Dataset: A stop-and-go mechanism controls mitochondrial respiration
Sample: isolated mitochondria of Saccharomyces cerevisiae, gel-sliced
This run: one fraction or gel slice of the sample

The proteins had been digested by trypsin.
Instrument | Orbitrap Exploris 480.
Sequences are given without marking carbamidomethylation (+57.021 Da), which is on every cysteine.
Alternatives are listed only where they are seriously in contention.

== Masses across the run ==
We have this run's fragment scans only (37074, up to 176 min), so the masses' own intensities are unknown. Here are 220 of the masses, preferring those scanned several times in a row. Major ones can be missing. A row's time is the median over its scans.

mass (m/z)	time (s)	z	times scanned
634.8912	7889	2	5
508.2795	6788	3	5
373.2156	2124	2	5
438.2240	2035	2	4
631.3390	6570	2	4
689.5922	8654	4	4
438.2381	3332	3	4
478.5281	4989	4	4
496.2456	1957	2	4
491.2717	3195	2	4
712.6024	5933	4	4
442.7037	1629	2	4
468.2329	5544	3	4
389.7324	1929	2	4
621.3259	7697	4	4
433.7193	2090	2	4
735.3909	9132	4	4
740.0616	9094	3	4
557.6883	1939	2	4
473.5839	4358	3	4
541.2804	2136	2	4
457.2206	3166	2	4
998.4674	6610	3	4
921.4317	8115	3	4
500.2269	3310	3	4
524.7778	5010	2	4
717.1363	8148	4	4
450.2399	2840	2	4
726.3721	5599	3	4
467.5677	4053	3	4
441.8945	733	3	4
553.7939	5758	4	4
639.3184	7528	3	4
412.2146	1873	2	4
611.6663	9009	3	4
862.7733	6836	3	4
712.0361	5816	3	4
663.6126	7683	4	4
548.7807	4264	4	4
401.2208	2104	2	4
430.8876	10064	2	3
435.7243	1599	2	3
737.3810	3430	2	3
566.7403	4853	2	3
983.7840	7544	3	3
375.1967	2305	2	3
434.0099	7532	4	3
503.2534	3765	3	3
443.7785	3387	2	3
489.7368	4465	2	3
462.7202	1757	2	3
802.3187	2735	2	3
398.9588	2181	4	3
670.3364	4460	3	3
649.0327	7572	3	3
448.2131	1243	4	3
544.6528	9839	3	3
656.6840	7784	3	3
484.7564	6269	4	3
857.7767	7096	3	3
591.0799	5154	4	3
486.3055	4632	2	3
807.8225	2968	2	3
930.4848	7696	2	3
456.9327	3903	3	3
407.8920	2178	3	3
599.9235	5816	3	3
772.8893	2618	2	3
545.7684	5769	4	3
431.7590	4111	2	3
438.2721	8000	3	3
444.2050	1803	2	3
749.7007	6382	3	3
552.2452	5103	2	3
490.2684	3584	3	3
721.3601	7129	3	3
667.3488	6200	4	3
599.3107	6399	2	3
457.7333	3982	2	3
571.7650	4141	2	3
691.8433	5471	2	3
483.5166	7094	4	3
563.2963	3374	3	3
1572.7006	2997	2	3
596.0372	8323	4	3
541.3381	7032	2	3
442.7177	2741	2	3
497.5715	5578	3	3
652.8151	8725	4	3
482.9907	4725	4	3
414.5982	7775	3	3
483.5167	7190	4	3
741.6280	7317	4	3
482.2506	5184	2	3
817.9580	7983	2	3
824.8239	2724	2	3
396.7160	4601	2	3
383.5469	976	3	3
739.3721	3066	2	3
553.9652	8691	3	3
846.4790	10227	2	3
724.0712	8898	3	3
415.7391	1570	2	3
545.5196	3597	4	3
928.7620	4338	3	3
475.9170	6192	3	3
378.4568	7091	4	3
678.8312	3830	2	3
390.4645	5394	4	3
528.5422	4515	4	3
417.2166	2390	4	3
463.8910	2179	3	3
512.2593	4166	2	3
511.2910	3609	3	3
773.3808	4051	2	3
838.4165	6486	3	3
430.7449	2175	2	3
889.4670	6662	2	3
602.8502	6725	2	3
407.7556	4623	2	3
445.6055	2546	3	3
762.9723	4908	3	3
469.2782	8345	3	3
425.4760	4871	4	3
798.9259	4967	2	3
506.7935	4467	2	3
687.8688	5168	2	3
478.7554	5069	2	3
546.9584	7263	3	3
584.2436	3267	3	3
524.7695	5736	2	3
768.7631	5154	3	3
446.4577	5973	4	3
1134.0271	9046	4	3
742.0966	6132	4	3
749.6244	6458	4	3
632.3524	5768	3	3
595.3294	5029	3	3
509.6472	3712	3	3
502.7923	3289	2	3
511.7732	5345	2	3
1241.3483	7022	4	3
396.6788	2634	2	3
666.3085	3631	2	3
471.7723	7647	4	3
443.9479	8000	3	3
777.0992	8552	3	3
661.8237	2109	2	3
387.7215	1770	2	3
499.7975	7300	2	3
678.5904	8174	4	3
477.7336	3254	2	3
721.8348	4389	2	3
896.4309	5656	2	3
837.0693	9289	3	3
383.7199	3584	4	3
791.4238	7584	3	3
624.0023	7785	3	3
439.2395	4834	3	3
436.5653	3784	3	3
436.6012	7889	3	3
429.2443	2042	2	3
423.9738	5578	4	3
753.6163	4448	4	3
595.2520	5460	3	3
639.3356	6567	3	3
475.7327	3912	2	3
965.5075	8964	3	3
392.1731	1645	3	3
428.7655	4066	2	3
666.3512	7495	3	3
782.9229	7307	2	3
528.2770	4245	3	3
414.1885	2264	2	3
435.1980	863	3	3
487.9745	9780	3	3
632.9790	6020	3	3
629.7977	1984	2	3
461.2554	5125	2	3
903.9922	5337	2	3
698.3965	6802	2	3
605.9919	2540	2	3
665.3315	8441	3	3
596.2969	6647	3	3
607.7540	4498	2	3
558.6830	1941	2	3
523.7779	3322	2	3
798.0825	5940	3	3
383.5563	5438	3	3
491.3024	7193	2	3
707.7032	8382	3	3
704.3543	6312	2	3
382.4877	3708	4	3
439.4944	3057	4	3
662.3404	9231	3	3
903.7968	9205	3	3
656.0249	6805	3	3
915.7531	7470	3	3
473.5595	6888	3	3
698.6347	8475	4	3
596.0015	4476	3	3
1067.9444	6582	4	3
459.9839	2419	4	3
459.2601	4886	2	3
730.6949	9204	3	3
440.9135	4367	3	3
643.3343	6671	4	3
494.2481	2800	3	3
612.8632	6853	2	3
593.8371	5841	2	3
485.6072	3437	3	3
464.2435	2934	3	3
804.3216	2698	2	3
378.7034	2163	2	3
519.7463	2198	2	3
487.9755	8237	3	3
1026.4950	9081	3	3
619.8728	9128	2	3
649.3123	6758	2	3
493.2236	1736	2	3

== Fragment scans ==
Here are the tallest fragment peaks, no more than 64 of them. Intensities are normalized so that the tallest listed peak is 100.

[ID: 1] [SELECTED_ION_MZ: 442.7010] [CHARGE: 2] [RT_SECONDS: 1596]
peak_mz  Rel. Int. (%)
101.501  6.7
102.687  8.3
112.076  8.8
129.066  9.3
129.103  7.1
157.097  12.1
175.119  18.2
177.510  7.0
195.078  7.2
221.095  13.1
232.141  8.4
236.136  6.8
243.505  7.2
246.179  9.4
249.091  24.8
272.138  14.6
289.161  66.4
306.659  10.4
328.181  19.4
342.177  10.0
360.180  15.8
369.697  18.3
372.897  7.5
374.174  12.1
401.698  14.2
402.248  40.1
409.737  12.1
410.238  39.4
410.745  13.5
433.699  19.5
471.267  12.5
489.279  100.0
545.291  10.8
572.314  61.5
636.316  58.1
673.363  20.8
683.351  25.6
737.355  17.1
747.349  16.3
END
Annotated peaks: 175.119 is y1, 221.095 is a2, 232.141 is y2, 236.136 is y5-H2O^2, 249.091 is b2, 272.138 is y3-NH3, 289.161 is y3, 360.180 is y7-H2O^2, 402.248 is y4, 433.699 is precursor-H2O^2, 471.267 is y5-H2O, 489.279 is y5, 572.314 is y6-CH4SO, 636.316 is y6, 673.363 is y7-CH4SO, 737.355 is y7
Proposed sequence: M(ox)TM(ox)SLGGR
Certainty: almost certain, 99%
Source protein: Mitochondrial inner membrane m-AAA protease component YTA12 (YTA12, P40341)

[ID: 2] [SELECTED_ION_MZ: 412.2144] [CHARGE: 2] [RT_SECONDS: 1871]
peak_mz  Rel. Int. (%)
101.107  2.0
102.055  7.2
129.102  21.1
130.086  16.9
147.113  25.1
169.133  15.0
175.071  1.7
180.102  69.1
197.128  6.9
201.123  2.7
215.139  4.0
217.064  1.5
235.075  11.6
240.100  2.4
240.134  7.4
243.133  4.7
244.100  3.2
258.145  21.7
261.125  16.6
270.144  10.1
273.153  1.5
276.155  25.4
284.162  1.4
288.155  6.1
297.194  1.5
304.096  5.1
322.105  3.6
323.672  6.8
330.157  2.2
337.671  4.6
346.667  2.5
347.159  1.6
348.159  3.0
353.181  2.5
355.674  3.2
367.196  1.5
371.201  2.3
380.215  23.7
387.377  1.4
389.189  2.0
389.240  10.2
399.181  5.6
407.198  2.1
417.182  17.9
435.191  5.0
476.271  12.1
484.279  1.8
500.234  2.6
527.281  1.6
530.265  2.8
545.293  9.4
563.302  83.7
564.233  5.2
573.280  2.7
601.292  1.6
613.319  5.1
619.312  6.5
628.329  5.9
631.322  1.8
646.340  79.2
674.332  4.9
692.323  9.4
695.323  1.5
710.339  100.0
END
Annotated peaks: 101.107 is K immonium, 102.055 is E immonium, 129.102 is y1-H2O, 130.086 is y1-NH3, 147.113 is y1, 175.071 is int SS, 197.128 is b2-CH4SO, 201.123 is int SI, 215.139 is int IE-CO, 217.064 is int M(ox)S-H2O, 235.075 is int M(ox)S, 243.133 is int IE, 258.145 is y2-H2O, 261.125 is b2, 270.144 is int SSI-H2O, 273.153 is y5-H2O^2, 276.155 is y2, 284.162 is b3-CH4SO, 288.155 is int SSI, 304.096 is int M(ox)SS-H2O, 322.105 is int M(ox)SS, 323.672 is y6-CH4SO^2, 346.667 is y6-H2O^2, 347.159 is y6-NH3^2, 348.159 is b3, 355.674 is y6^2, 380.215 is precursor-CH4SO^2, 389.240 is y3, 407.198 is a4, 417.182 is b4-H2O, 435.191 is b4, 476.271 is y4, 484.279 is b5-CH4SO, 530.265 is b5-H2O, 545.293 is y5-H2O, 563.302 is y5, 613.319 is b6-CH4SO, 646.340 is y6-CH4SO, 692.323 is y6-H2O, 710.339 is y6
Proposed sequence: IM(ox)SSIEK
Certainty: almost certain, 99%
Source protein: External NADH-ubiquinone oxidoreductase 1, mitochondrial (NDE1, P40215)

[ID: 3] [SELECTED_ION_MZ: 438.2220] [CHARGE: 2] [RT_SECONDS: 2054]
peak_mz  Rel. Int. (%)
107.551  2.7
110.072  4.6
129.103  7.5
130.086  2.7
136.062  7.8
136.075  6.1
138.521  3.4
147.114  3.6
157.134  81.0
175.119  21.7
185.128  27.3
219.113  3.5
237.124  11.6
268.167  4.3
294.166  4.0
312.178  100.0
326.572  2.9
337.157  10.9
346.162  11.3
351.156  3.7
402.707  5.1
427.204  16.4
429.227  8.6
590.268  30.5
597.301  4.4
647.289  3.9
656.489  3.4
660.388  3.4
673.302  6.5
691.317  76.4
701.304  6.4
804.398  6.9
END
Annotated peaks: 110.072 is H immonium, 136.075 is Y immonium, 157.134 is a2, 175.119 is y1, 185.128 is b2, 268.167 is b3-H2O, 294.166 is y2-H2O, 312.178 is y2, 337.157 is y5-H2O^2, 346.162 is y5^2, 402.707 is y6^2, 427.204 is y3, 590.268 is y4, 673.302 is y5-H2O, 691.317 is y5, 804.398 is y6
Proposed sequence: ALTYDHR
Certainty: almost certain, 99%
Source protein: Dihydrolipoyllysine-residue succinyltransferase component of 2-oxoglutarate dehydrogenase complex, mitochondrial (KGD2, P19262)

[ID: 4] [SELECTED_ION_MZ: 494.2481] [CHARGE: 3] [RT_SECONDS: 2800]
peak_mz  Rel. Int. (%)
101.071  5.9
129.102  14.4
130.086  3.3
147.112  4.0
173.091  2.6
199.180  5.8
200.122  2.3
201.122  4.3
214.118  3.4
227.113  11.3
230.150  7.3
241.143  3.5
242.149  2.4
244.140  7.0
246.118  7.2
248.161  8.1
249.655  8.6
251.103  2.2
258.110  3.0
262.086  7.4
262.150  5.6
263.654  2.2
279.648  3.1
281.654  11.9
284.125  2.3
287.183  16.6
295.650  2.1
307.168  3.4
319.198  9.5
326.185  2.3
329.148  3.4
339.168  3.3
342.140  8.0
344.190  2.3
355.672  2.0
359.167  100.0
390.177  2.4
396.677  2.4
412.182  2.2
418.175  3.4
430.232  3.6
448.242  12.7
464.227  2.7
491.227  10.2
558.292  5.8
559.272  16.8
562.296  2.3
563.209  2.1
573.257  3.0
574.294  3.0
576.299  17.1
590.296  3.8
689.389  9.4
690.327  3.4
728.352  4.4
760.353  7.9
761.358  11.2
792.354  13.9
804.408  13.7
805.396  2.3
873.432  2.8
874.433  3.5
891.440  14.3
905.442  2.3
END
Annotated peaks: 101.071 is Q immonium, 129.102 is y1-H2O, 130.086 is y1-NH3, 147.112 is y1, 230.150 is b2, 246.118 is b4^2, 248.161 is y2, 279.648 is y5-H2O^2, 295.650 is b5^2, 319.198 is y3, 326.185 is b3-H2O, 339.168 is b6^2, 344.190 is b3, 390.177 is int KNM(ox), 396.677 is b7^2, 430.232 is y4-H2O, 448.242 is y4, 491.227 is b4, 558.292 is y5-H2O, 559.272 is y5-NH3, 573.257 is b10-NH3^2, 576.299 is y5, 590.296 is b5, 689.389 is y6, 728.352 is b7-CH4SO, 792.354 is b7, 804.408 is y7, 873.432 is y8-H2O, 891.440 is y8, 905.442 is b8
Proposed sequence: TKNM(ox)VSDIQEATK
Certainty: almost certain, 99%
Source protein: Alcohol dehydrogenase 3, mitochondrial (ADH3, P07246)

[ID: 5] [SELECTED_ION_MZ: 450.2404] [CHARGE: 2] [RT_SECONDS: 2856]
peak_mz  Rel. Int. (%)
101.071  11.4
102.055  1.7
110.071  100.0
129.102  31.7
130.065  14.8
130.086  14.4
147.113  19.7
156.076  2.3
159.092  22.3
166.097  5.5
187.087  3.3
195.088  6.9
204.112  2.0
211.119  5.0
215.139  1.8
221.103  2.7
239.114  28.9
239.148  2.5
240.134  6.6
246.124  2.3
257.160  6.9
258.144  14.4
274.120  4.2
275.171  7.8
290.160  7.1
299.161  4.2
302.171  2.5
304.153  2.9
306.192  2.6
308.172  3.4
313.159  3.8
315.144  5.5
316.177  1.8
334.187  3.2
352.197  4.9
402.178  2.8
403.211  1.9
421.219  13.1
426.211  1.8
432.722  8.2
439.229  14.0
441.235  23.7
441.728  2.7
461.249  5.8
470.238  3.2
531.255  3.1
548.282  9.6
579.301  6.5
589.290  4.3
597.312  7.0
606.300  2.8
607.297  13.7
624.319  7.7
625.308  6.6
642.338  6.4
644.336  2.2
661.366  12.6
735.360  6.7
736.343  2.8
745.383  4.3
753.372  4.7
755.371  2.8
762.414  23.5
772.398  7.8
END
Annotated peaks: 101.071 is Q immonium, 110.071 is H immonium, 129.102 is y1-H2O, 130.086 is y1-NH3, 147.113 is y1, 159.092 is W immonium, 211.119 is a2, 215.139 is int TL, 221.103 is b2-H2O, 239.114 is b2, 246.124 is int SW-CO, 257.160 is y2-H2O, 258.144 is y2-NH3, 274.120 is int SW, 275.171 is y2, 302.171 is int TLS, 304.153 is b5-H2O^2, 313.159 is b5^2, 315.144 is int WQ, 334.187 is b3-H2O, 352.197 is b3, 402.178 is int SWQ, 421.219 is b4-H2O, 439.229 is b4, 441.235 is precursor-H2O^2, 441.728 is precursor-NH3^2, 461.249 is y3, 531.255 is y4-NH3, 548.282 is y4, 597.312 is a5, 607.297 is b5-H2O, 625.308 is b5, 644.336 is y5-NH3, 661.366 is y5, 735.360 is b6-H2O, 736.343 is b6-NH3, 745.383 is y6-NH3, 753.372 is b6, 762.414 is y6
Proposed sequence: HTLSWQK
Certainty: almost certain, 99%
Source protein: Succinate dehydrogenase [ubiquinone] flavoprotein subunit, mitochondrial (SDH1, Q00711) (or a close relative)

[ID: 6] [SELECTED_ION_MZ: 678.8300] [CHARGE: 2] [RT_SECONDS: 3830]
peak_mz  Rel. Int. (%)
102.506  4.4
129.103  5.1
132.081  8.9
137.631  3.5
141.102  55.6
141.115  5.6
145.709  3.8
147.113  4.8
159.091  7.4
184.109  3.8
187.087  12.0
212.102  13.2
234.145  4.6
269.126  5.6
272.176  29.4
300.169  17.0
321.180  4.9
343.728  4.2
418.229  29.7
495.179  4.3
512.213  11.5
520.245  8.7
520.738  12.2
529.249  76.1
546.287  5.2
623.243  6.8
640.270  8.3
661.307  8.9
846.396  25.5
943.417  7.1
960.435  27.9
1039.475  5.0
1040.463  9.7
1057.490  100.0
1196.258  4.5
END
Annotated peaks: 129.103 is y1-H2O, 147.113 is y1, 159.091 is W immonium, 184.109 is int PN-CO, 212.102 is int PN, 234.145 is y2, 269.126 is int PNG, 272.176 is a2, 300.169 is b2, 321.180 is y3, 418.229 is y4, 512.213 is int PNGQD, 520.245 is y10-H2O^2, 520.738 is y10-NH3^2, 529.249 is y10^2, 546.287 is y5, 640.270 is int PNGQDQ, 661.307 is y6, 846.396 is y8, 943.417 is y9-NH3, 960.435 is y9, 1039.475 is y10-H2O, 1040.463 is y10-NH3, 1057.490 is y10
Proposed sequence: LWPNGQDQPSSK
Certainty: almost certain, 99%
Source protein: High-affinity hexose transporter HXT6 (HXT6, P39003) (or a close relative)

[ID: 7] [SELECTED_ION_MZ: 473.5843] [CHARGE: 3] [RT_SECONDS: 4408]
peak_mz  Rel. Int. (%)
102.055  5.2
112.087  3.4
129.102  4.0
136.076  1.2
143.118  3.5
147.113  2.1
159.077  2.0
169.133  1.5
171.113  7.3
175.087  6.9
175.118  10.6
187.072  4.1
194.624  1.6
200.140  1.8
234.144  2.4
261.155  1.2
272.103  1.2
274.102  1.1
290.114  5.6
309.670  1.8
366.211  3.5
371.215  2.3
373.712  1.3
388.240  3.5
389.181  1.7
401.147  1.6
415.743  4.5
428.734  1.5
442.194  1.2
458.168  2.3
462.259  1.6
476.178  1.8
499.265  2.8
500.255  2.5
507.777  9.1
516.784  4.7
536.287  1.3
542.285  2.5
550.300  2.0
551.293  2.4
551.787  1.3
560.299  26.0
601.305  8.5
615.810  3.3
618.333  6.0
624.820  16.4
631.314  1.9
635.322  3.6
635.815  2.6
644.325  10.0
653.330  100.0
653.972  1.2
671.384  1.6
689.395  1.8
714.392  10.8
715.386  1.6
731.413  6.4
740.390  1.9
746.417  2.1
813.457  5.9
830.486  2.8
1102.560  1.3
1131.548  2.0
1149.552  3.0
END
Annotated peaks: 102.055 is E immonium, 112.087 is R-NH3 immonium, 143.118 is a2, 159.077 is int GE-CO, 171.113 is b2, 175.118 is y1, 187.072 is int GE, 194.624 is y3^2, 272.103 is int SW(ox)-H2O, 274.102 is int GES, 290.114 is int SW(ox), 309.670 is y5^2, 366.211 is y6^2, 371.215 is y3-NH3, 388.240 is y3, 389.181 is int SW(ox)V, 415.743 is y7^2, 476.178 is int GESW(ox), 499.265 is y4-H2O, 500.255 is y4-NH3, 507.777 is y8-H2O^2, 516.784 is y8^2, 551.293 is y9-H2O^2, 551.787 is y9-NH3^2, 560.299 is y9^2, 601.305 is y5-NH3, 615.810 is y10-H2O^2, 618.333 is y5, 624.820 is y10^2, 644.325 is y11-H2O^2, 653.330 is y11^2, 714.392 is y6-NH3, 731.413 is y6, 813.457 is y7-NH3, 830.486 is y7, 1102.560 is y9-NH3
Proposed sequence: IGESW(ox)VITEGRR
Certainty: highly likely, 90%
Source protein: Cytochrome c oxidase subunit 26, mitochondrial (COX26, Q2V2P9)

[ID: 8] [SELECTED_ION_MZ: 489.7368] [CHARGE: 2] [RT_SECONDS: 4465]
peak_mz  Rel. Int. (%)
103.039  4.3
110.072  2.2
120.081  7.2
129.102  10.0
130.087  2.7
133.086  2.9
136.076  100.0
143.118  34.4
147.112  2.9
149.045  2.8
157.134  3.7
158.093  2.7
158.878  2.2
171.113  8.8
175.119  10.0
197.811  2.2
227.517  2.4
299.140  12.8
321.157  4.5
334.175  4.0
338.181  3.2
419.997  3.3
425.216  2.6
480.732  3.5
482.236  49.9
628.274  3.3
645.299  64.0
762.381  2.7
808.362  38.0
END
Annotated peaks: 136.076 is Y immonium, 143.118 is a2, 158.093 is y1-NH3, 171.113 is b2, 175.119 is y1, 321.157 is y2-NH3, 334.175 is b3, 338.181 is y2, 425.216 is y3, 480.732 is precursor-H2O^2, 482.236 is y4, 628.274 is y5-NH3, 645.299 is y5, 808.362 is y6
Proposed sequence: GLYYGSYR
Certainty: almost certain, 99%
Source protein: Intron-encoded RNA maturase bI4 (BI4, P03879) (or a close relative)

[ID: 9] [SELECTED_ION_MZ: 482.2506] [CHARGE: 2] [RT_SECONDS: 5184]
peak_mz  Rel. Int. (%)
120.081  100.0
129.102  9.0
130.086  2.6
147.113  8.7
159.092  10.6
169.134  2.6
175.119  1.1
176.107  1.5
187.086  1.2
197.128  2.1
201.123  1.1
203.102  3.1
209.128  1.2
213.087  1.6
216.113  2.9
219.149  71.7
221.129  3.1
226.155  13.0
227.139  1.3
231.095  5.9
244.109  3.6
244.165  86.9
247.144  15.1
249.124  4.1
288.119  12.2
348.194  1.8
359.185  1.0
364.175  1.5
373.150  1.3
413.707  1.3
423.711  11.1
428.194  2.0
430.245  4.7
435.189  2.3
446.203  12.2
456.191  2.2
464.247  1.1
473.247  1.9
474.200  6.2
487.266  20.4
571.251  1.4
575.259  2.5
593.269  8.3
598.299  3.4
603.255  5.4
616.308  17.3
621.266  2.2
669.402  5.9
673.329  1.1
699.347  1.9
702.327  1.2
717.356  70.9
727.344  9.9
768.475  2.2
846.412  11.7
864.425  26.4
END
Annotated peaks: 120.081 is F immonium, 129.102 is y1-H2O, 130.086 is y1-NH3, 147.113 is y1, 159.092 is W immonium, 216.113 is int GW-CO, 219.149 is a2, 221.129 is int FT-CO, 226.155 is y2-H2O, 227.139 is y2-NH3, 244.109 is int GW, 244.165 is y2, 247.144 is b2, 249.124 is int FT, 288.119 is int TEG, 348.194 is b3, 359.185 is y6^2, 373.150 is int EGW, 423.711 is y7-H2O^2, 430.245 is y3, 435.189 is int FTEG, 473.247 is precursor-H2O^2, 474.200 is int TEGW, 487.266 is y4, 598.299 is y5-H2O, 616.308 is y5, 699.347 is y6-H2O, 702.327 is b6-H2O, 717.356 is y6, 846.412 is y7-H2O, 864.425 is y7
Proposed sequence: VFTEGWPK
Certainty: almost certain, 99%
Source protein: Cytochrome b-c1 complex subunit 10, mitochondrial (QCR10, P37299)

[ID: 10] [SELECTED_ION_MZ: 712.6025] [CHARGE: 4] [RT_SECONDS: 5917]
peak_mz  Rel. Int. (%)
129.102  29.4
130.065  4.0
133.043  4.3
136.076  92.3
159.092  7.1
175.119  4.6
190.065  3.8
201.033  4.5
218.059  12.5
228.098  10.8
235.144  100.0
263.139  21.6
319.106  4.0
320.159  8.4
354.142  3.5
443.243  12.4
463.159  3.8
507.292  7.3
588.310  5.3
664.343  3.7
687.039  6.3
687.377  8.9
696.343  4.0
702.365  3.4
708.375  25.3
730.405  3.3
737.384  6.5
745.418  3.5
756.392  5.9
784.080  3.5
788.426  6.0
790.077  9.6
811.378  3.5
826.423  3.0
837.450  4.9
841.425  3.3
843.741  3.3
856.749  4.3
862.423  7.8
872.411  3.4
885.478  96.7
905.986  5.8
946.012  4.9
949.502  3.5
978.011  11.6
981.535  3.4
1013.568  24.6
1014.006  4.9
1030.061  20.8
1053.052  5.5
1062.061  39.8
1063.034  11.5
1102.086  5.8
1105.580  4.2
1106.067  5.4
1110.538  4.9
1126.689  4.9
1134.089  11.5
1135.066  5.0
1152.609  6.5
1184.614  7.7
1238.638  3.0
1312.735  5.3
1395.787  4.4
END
Annotated peaks: 133.043 is C(cam) immonium, 136.076 is Y immonium, 159.092 is W immonium, 175.119 is y1, 190.065 is int GC-CO, 218.059 is int GC, 235.144 is a2, 263.139 is b2, 319.106 is int GCT, 320.159 is b3, 443.243 is y8^2, 507.292 is y9^2, 588.310 is y5, 687.377 is y6, 708.375 is y19^3, 737.384 is y20^3, 756.392 is y21^3, 788.426 is y7, 790.077 is y22^3, 837.450 is y14^2, 862.423 is y24^3, 885.478 is y8, 905.986 is y15^2, 946.012 is y17-CH4SO^2, 949.502 is y16^2, 978.011 is y17^2, 1013.568 is y9, 1030.061 is y19-CH4SO^2, 1053.052 is y19-H2O^2, 1062.061 is y19^2, 1102.086 is y21-CH4SO^2, 1105.580 is y20^2, 1134.089 is y21^2, 1152.609 is y22-CH4SO^2, 1184.614 is y22^2, 1312.735 is y11
Proposed sequence: YVGCTGSPAGSHTIM(ox)WLKPTVNEVAR
Certainty: almost certain, 99%
Source protein: Cytochrome c oxidase subunit 4, mitochondrial (COX4, P04037)

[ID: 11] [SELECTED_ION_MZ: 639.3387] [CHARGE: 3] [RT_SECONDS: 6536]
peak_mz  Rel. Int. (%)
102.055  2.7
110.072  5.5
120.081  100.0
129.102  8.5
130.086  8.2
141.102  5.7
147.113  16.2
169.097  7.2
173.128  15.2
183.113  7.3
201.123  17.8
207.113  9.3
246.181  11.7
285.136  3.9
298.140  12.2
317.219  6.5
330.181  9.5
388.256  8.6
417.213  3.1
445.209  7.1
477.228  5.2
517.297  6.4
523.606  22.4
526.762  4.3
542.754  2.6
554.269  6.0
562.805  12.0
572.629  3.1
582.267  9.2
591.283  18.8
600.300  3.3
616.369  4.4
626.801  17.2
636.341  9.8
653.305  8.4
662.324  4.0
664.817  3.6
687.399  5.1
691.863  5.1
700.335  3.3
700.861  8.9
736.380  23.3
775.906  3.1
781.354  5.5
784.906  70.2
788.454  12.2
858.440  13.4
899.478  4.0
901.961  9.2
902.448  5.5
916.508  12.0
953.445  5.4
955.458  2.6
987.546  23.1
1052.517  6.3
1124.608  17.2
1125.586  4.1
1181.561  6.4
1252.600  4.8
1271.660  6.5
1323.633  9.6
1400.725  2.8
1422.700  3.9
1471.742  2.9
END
Annotated peaks: 102.055 is E immonium, 110.072 is H immonium, 120.081 is F immonium, 129.102 is y1-H2O, 130.086 is y1-NH3, 141.102 is int PA-CO, 147.113 is y1, 169.097 is int PA, 173.128 is a2, 183.113 is b2-H2O, 201.123 is b2, 246.181 is y2, 285.136 is int FH, 298.140 is int PAE, 317.219 is y3, 330.181 is b3-H2O, 388.256 is y4, 445.209 is int FPAE, 517.297 is y5, 523.606 is y15^3, 562.805 is y11^2, 572.629 is y16^3, 582.267 is int PAEFH, 616.369 is y6, 636.341 is y12^2, 653.305 is int PAEFHA, 687.399 is y7, 691.863 is y13-H2O^2, 700.861 is y13^2, 736.380 is y14^2, 775.906 is y15-H2O^2, 784.906 is y15^2, 788.454 is y8, 858.440 is y16^2, 899.478 is y9-NH3, 901.961 is y17^2, 916.508 is y9, 987.546 is y10, 1124.608 is y11, 1271.660 is y12, 1400.725 is y13, 1471.742 is y14
Proposed sequence: ISFPAEFHAQTAVEAAVK
Certainty: highly likely, 90%
Source protein: Probable 2-methylcitrate dehydratase (PDH1, Q12428)

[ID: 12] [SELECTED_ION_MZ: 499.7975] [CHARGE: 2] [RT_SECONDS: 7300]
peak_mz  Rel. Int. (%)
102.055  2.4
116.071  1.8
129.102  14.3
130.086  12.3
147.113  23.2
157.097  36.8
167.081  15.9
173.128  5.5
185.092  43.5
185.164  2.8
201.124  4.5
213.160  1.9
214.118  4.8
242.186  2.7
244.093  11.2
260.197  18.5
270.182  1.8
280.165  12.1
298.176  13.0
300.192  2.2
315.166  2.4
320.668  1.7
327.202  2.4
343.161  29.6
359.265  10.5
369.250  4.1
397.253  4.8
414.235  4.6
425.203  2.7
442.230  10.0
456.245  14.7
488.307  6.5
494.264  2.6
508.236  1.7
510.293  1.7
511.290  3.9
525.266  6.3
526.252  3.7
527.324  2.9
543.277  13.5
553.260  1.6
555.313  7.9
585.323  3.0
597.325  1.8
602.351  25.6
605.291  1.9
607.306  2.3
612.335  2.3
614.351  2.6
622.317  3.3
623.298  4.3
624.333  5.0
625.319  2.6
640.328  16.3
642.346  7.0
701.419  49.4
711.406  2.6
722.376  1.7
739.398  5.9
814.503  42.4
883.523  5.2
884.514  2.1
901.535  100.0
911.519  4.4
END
Annotated peaks: 102.055 is E immonium, 129.102 is y1-H2O, 130.086 is y1-NH3, 147.113 is y1, 157.097 is a2, 167.081 is b2-H2O, 173.128 is int SI-CO, 185.092 is b2, 185.164 is int IV-CO, 201.124 is int SI, 213.160 is int IV, 214.118 is int VN, 242.186 is y2-H2O, 244.093 is int NE, 260.197 is y2, 270.182 is a3, 280.165 is b3-H2O, 298.176 is b3, 300.192 is int SIV, 327.202 is int IVN, 343.161 is int VNE, 359.265 is y3, 414.235 is int SIVN, 442.230 is int VNEV, 456.245 is int IVNE, 488.307 is y4, 494.264 is b5-NH3, 511.290 is b5, 585.323 is y5-NH3, 602.351 is y5, 612.335 is a6, 622.317 is b6-H2O, 623.298 is b6-NH3, 640.328 is b6, 701.419 is y6, 711.406 is a7, 722.376 is b7-NH3, 739.398 is b7, 814.503 is y7, 883.523 is y8-H2O, 884.514 is y8-NH3, 901.535 is y8
Proposed sequence: PSIVNEVLK
Certainty: almost certain, 99%
Source protein: Prohibitin-2 (PHB2, P50085)

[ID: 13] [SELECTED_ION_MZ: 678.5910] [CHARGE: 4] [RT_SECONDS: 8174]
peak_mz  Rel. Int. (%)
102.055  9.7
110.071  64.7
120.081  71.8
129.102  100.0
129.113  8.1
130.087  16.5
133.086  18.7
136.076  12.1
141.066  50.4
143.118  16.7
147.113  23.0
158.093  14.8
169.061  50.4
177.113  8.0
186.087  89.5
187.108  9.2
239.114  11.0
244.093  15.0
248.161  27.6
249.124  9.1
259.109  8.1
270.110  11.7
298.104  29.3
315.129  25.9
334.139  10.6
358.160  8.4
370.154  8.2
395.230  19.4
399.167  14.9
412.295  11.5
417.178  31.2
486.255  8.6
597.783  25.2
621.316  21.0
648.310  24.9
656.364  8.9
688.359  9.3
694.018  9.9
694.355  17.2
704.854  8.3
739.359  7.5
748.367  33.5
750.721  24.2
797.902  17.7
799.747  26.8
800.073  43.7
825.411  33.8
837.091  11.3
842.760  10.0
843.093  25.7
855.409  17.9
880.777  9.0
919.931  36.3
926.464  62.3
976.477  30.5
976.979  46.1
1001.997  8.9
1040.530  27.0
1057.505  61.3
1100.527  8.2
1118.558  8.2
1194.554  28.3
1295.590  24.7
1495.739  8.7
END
Annotated peaks: 102.055 is E immonium, 110.071 is H immonium, 120.081 is F immonium, 129.102 is y1-H2O, 130.087 is y1-NH3, 147.113 is y1, 158.093 is a2, 169.061 is b2-NH3, 186.087 is b2, 187.108 is int VS, 239.114 is int TH, 244.093 is int NE, 248.161 is y2, 249.124 is int TF, 298.104 is b3-NH3, 315.129 is b3, 334.139 is int EFG, 358.160 is int LED, 370.154 is int THM, 395.230 is y3, 412.295 is int GIKL, 486.255 is int KLED, 597.783 is y10^2, 621.316 is y5, 648.310 is y11^2, 694.018 is y18^3, 694.355 is y18^3 iso1, 704.854 is y12^2, 739.359 is y13-H2O^2, 748.367 is y13^2, 750.721 is y20^3, 797.902 is y14^2, 799.747 is y21^3, 825.411 is y7, 842.760 is y22^3, 843.093 is y22^3 iso1, 855.409 is y15^2, 880.777 is y23^3, 919.931 is y16^2, 926.464 is y8, 976.477 is y17^2, 976.979 is y17^2 iso1, 1040.530 is y18^2, 1057.505 is y9, 1100.527 is b10-NH3, 1194.554 is y10, 1495.739 is y13
Proposed sequence: ANEFGIKLEDVSITHMTFGPEFTK
Certainty: almost certain, 99%
Source protein: Prohibitin-1 (PHB1, P40961)

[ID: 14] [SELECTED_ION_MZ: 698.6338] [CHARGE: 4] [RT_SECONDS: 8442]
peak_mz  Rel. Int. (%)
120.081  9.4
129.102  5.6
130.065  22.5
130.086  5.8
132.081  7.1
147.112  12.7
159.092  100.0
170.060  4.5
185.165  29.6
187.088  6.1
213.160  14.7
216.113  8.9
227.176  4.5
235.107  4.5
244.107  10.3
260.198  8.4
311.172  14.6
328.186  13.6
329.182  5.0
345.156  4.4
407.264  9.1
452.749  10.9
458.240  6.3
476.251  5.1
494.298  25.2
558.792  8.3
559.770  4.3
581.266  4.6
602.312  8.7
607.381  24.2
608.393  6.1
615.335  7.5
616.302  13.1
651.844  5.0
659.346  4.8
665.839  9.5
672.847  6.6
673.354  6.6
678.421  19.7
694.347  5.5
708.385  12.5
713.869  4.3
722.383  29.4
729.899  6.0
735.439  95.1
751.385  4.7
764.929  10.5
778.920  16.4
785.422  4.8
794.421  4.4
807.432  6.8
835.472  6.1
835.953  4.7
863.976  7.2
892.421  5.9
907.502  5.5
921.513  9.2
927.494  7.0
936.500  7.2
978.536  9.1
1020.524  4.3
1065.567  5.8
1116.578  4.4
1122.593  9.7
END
Annotated peaks: 120.081 is F immonium, 129.102 is y1-H2O, 130.086 is y1-NH3, 147.112 is y1, 159.092 is W immonium, 185.165 is a2, 213.160 is b2, 216.113 is int GW-CO, 227.176 is int LI, 235.107 is int SF, 244.107 is int GW, 260.198 is y2, 311.172 is int PNV, 328.186 is b3, 329.182 is int GAIS, 407.264 is y3, 452.749 is y8-NH3^2, 494.298 is y4, 607.381 is y5, 616.302 is b11^2, 665.839 is b12^2, 678.421 is y6, 713.869 is b13-NH3^2, 722.383 is b13^2, 735.439 is y7, 778.920 is b14^2, 835.472 is b15^2, 863.976 is b16^2, 892.421 is b8, 907.502 is b17^2, 921.513 is y8, 927.494 is b18-NH3^2, 978.536 is y9, 1020.524 is b9, 1065.567 is y10, 1122.593 is y11
Proposed sequence: VIDPQHSDKPNVLILGSGWGAISFLK
Certainty: almost certain, 99%
Source protein: Rotenone-insensitive NADH-ubiquinone oxidoreductase, mitochondrial (NDI1, P32340)

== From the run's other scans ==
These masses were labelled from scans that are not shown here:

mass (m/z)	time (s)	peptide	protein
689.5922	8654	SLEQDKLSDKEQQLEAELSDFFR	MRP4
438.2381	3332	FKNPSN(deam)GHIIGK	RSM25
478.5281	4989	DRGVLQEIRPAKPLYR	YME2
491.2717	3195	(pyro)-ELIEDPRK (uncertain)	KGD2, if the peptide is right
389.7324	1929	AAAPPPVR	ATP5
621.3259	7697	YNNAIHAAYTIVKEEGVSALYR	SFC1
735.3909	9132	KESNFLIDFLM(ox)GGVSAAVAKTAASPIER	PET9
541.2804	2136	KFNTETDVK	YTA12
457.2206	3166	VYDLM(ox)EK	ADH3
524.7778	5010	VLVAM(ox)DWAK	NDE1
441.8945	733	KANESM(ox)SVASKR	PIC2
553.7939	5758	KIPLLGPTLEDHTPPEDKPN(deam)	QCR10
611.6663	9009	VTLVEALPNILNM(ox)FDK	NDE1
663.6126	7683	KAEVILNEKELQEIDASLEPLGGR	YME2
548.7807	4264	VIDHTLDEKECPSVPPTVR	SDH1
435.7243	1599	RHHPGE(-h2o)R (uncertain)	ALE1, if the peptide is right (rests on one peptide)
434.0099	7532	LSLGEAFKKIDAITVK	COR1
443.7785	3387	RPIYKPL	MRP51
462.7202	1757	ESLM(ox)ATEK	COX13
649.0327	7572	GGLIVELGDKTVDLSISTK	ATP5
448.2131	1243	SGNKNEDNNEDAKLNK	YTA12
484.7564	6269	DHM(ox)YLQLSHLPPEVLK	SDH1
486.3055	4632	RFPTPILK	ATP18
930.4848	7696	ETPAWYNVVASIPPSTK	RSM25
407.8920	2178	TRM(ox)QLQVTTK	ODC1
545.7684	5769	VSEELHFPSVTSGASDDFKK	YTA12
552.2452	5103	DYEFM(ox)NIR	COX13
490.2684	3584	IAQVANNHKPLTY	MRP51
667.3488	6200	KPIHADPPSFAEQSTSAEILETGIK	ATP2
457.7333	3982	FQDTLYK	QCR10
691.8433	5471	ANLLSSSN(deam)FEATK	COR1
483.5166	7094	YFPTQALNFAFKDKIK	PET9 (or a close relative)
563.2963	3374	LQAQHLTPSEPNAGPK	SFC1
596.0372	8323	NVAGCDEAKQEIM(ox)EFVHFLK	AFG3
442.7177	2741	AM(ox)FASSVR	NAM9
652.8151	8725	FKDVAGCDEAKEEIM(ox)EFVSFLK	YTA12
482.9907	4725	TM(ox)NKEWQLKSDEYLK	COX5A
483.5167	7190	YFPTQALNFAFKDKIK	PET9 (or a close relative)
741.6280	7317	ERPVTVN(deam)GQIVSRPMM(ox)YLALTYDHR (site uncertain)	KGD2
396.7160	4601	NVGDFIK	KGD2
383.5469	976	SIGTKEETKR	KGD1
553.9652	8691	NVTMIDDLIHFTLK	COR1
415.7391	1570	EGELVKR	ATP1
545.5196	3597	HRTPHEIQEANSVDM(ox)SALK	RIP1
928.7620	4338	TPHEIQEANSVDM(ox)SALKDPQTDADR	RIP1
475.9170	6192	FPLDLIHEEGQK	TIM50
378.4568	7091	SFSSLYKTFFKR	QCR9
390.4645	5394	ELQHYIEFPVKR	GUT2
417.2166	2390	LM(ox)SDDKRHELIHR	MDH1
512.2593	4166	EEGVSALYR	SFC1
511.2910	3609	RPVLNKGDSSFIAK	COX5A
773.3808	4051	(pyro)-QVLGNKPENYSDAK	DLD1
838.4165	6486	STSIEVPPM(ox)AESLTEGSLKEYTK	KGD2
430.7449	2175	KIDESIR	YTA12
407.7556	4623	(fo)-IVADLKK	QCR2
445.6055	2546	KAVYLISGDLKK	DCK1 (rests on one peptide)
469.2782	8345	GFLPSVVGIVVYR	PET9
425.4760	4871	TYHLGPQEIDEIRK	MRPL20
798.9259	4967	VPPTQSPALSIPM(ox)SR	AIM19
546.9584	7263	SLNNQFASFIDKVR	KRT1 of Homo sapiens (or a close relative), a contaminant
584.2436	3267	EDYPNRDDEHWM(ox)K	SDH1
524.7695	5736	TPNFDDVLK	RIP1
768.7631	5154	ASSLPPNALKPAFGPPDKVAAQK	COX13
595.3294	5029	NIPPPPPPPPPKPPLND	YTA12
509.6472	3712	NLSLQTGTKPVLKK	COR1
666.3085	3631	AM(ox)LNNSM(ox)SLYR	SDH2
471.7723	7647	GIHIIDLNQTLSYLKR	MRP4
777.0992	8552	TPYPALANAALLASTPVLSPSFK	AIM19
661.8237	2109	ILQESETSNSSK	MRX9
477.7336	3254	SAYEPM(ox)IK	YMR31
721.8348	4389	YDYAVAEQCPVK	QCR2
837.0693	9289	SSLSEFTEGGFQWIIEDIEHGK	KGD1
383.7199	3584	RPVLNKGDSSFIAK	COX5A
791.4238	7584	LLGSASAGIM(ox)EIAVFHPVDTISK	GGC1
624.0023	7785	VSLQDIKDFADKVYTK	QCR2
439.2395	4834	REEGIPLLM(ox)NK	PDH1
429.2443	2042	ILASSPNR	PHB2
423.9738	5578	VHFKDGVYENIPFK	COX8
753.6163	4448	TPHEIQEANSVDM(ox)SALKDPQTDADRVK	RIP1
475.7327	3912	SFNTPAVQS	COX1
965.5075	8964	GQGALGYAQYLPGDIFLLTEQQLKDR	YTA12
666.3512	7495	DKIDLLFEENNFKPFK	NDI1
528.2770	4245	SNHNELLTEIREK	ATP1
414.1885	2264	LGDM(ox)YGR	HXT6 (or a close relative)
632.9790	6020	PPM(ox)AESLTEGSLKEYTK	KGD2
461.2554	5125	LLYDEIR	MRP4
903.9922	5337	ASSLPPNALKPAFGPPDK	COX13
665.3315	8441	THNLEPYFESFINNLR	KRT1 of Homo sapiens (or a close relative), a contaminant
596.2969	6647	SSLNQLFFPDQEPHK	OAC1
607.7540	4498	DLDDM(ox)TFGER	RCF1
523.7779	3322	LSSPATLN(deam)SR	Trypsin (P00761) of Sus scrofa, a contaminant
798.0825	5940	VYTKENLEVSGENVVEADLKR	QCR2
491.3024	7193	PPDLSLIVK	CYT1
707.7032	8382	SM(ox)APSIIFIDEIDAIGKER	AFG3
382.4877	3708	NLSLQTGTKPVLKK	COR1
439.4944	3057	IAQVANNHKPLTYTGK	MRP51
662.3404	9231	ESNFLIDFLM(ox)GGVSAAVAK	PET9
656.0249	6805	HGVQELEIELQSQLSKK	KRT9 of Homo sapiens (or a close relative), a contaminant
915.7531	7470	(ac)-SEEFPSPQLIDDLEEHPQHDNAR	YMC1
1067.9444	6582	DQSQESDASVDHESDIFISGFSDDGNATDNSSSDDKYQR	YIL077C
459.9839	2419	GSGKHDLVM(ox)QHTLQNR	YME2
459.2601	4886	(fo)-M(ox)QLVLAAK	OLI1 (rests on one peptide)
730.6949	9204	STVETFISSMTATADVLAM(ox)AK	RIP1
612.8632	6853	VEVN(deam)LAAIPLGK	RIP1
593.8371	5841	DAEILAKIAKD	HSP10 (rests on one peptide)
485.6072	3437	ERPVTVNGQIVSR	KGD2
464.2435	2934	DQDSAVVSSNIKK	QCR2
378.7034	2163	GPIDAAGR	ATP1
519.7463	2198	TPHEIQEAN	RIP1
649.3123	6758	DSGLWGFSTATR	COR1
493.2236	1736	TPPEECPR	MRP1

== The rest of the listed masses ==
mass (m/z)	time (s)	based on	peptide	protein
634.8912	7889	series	likely an ethoxylated polymer, one of a series with steps of C2H4O	-
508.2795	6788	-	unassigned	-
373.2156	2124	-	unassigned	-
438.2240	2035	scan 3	ALTYDHR	KGD2
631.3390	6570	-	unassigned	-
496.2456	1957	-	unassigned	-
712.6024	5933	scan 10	YVGCTGSPAGSHTIM(ox)WLKPTVNEVAR	COX4
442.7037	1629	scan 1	M(ox)TM(ox)SLGGR	YTA12
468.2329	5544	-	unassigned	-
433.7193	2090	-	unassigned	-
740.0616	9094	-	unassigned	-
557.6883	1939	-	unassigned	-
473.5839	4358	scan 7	IGESW(ox)VITEGRR	COX26
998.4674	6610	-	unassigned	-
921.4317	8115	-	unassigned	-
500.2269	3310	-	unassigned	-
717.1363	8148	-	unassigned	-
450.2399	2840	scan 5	HTLSWQK	SDH1 (or a close relative)
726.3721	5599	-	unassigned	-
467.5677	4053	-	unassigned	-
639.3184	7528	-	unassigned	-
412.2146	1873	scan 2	IM(ox)SSIEK	NDE1
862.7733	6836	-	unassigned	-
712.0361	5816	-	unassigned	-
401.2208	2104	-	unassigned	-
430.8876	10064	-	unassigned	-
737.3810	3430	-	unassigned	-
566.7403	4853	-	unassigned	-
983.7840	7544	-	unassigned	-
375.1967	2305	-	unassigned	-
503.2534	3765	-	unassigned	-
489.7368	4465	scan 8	GLYYGSYR	BI4 (or a close relative)
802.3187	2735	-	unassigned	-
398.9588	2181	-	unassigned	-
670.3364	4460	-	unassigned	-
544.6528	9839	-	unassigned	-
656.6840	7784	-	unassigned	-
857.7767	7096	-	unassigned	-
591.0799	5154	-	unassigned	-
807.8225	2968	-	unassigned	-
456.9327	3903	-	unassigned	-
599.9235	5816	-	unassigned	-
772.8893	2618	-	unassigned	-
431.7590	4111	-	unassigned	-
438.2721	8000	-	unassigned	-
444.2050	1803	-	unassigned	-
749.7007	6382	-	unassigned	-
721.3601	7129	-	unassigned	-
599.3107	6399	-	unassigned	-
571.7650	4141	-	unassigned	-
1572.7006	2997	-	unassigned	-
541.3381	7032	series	likely an ethoxylated polymer, one of a series with steps of C2H4O	-
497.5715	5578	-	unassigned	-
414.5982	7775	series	likely an ethoxylated polymer, one of a series with steps of C2H4O	-
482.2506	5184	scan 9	VFTEGWPK	QCR10
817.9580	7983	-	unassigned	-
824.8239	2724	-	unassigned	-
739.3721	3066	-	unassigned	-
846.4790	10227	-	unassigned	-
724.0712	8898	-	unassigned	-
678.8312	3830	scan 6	LWPNGQDQPSSK	HXT6 (or a close relative)
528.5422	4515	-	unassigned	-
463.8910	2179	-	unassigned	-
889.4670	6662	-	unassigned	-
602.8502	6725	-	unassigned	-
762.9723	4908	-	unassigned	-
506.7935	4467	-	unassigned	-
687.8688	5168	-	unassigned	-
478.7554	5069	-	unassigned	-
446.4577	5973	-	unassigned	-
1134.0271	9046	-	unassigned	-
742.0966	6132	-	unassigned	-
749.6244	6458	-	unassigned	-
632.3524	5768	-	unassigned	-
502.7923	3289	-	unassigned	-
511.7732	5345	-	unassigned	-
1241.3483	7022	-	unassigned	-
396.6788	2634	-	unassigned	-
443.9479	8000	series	likely an ethoxylated polymer, one of a series with steps of C2H4O	-
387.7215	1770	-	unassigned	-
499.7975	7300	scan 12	PSIVNEVLK	PHB2
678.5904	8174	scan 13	ANEFGIKLEDVSITHMTFGPEFTK	PHB1
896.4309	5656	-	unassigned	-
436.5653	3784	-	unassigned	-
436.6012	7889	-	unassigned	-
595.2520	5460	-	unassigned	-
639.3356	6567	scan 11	ISFPAEFHAQTAVEAAVK	PDH1
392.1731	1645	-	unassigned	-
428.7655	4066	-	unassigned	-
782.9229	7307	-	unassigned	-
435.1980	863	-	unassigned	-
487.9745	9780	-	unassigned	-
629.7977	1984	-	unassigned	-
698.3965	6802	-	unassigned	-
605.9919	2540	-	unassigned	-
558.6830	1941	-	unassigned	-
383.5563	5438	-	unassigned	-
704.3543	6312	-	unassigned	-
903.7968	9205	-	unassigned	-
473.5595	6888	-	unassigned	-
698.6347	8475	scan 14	VIDPQHSDKPNVLILGSGWGAISFLK	NDI1
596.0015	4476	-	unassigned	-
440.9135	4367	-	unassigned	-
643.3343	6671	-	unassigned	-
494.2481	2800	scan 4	TKNM(ox)VSDIQEATK	ADH3
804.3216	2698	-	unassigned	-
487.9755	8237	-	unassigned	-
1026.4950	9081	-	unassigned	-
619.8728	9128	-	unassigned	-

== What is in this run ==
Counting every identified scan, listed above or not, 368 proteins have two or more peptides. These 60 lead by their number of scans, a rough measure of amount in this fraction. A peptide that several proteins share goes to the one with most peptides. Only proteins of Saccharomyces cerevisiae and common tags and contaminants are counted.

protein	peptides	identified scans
ADP,ATP carrier protein 2 (PET9, P18239)	113	721
Cytochrome b-c1 complex subunit 2, mitochondrial (QCR2, P07257)	126	709
Cytochrome b-c1 complex subunit 1, mitochondrial (COR1, P07256)	125	556
Dihydrolipoyllysine-residue succinyltransferase component of 2-oxoglutarate dehydrogenase complex, mitochondrial (KGD2, P19262)	85	439
Cytochrome b-c1 complex subunit 7, mitochondrial (QCR7, P00128)	41	338
ATP synthase subunit beta, mitochondrial (ATP2, P00830)	76	323
Cytochrome b-c1 complex subunit Rieske, mitochondrial (RIP1, P08067)	43	284
Cytochrome c1, heme protein, mitochondrial (CYT1, P07143)	32	280
ATP synthase subunit alpha, mitochondrial (ATP1, P07251)	73	277
Prohibitin-2 (PHB2, P50085)	61	231
Prohibitin-1 (PHB1, P40961)	58	214
Cytochrome c oxidase subunit 13, mitochondrial (COX13, P32799)	31	211
Mitochondrial inner membrane m-AAA protease component YTA12 (YTA12, P40341)	72	208
External NADH-ubiquinone oxidoreductase 1, mitochondrial (NDE1, P40215)	67	175
D-lactate dehydrogenase [cytochrome] 1, mitochondrial (DLD1, P32891)	62	171
Mitochondrial phosphate carrier protein (MIR1, P23641)	50	159
2-oxoglutarate dehydrogenase, mitochondrial (KGD1, P20967)	62	151
Mitochondrial escape protein 2 (YME2, P32843)	69	148
Cytochrome c oxidase subunit 5A, mitochondrial (COX5A, P00424)	34	142
Cytochrome c oxidase subunit 4, mitochondrial (COX4, P04037)	41	140
Cytochrome c oxidase subunit 2 (COX2, P00410)	31	140
Succinate/fumarate mitochondrial transporter (SFC1, P33303)	31	135
Trypsin (P00761, Sus scrofa), a common contaminant	18	134
Probable 2-methylcitrate dehydratase (PDH1, Q12428)	48	132
Plasma membrane ATPase 1 (PMA1, P05030)	53	131
Keratin, type II cytoskeletal 1 (KRT1, P04264, Homo sapiens), a common contaminant	58	126
Succinate dehydrogenase [ubiquinone] flavoprotein subunit, mitochondrial (SDH1, Q00711)	44	118
Rotenone-insensitive NADH-ubiquinone oxidoreductase, mitochondrial (NDI1, P32340)	43	114
Cytochrome c oxidase subunit 6, mitochondrial (COX6, P00427)	24	100
Mitochondrial inner membrane m-AAA protease component YTA10 (AFG3, P39925)	38	98
Glycerol-3-phosphate dehydrogenase, mitochondrial (GUT2, P32191)	47	97
Mitochondrial 2-oxodicarboxylate carrier 1 (ODC1, Q03028)	34	94
Cytochrome b-c1 complex subunit 10, mitochondrial (QCR10, P37299)	14	90
Cytochrome b-c1 complex subunit 8, mitochondrial (QCR8, P08525)	16	87
Alcohol dehydrogenase 3, mitochondrial (ADH3, P07246)	31	85
Keratin, type I cytoskeletal 9 (KRT9, P35527, Homo sapiens), a common contaminant	38	83
ATP synthase subunit gamma, mitochondrial (ATP3, P38077)	27	79
Small ribosomal subunit protein bS1m (MRP51, Q02950)	37	76
Small ribosomal subunit protein uS2m (MRP4, P32902)	29	75
ATP synthase subunit 5, mitochondrial (ATP5, P09457)	20	71
High-affinity hexose transporter HXT6 (HXT6, P39003)	25	69
Succinate dehydrogenase [ubiquinone] iron-sulfur subunit, mitochondrial (SDH2, P21801)	29	68
Alanine--glyoxylate aminotransferase 1 (AGX1, P43567)	28	67
ATP synthase subunit d, mitochondrial (ATP7, P30902)	26	67
Citrate synthase, mitochondrial (CIT1, P00890)	32	66
Small ribosomal subunit protein mS43 (MRP1, P10662)	25	66
Mitochondrial 15S rRNA processing factor CCM1 (CCM1, P48237)	47	64
Single-stranded DNA-binding protein RIM1, mitochondrial (RIM1, P32445)	21	64
Fatty acid synthase subunit alpha (FAS2, P19097)	54	63
MICOS complex subunit MIC60 (MIC60, P36112)	39	63
Keratin, type I cytoskeletal 10 (KRT10, P13645, Homo sapiens), a common contaminant	38	63
Mitochondrial GTP/GDP carrier protein 1 (GGC1, P38988)	27	62
MICOS complex subunit MIC10 (MIC10, Q96VH5)	22	62
Cytochrome c oxidase subunit 1 (COX1, P00401)	22	61
Cytochrome c oxidase subunit 9, mitochondrial (COX9, P07255)	12	60
Small ribosomal subunit protein uS9m (MRPS9, P38120)	24	59
Citrate/oxoglutarate carrier protein (YHM2, Q04013)	23	59
Small ribosomal subunit protein uS4m (NAM9, P27929)	34	58
Large ribosomal subunit protein mL44 (MRPL3, P36516)	26	56
ATP synthase subunit 4, mitochondrial (ATP4, P05626)	22	54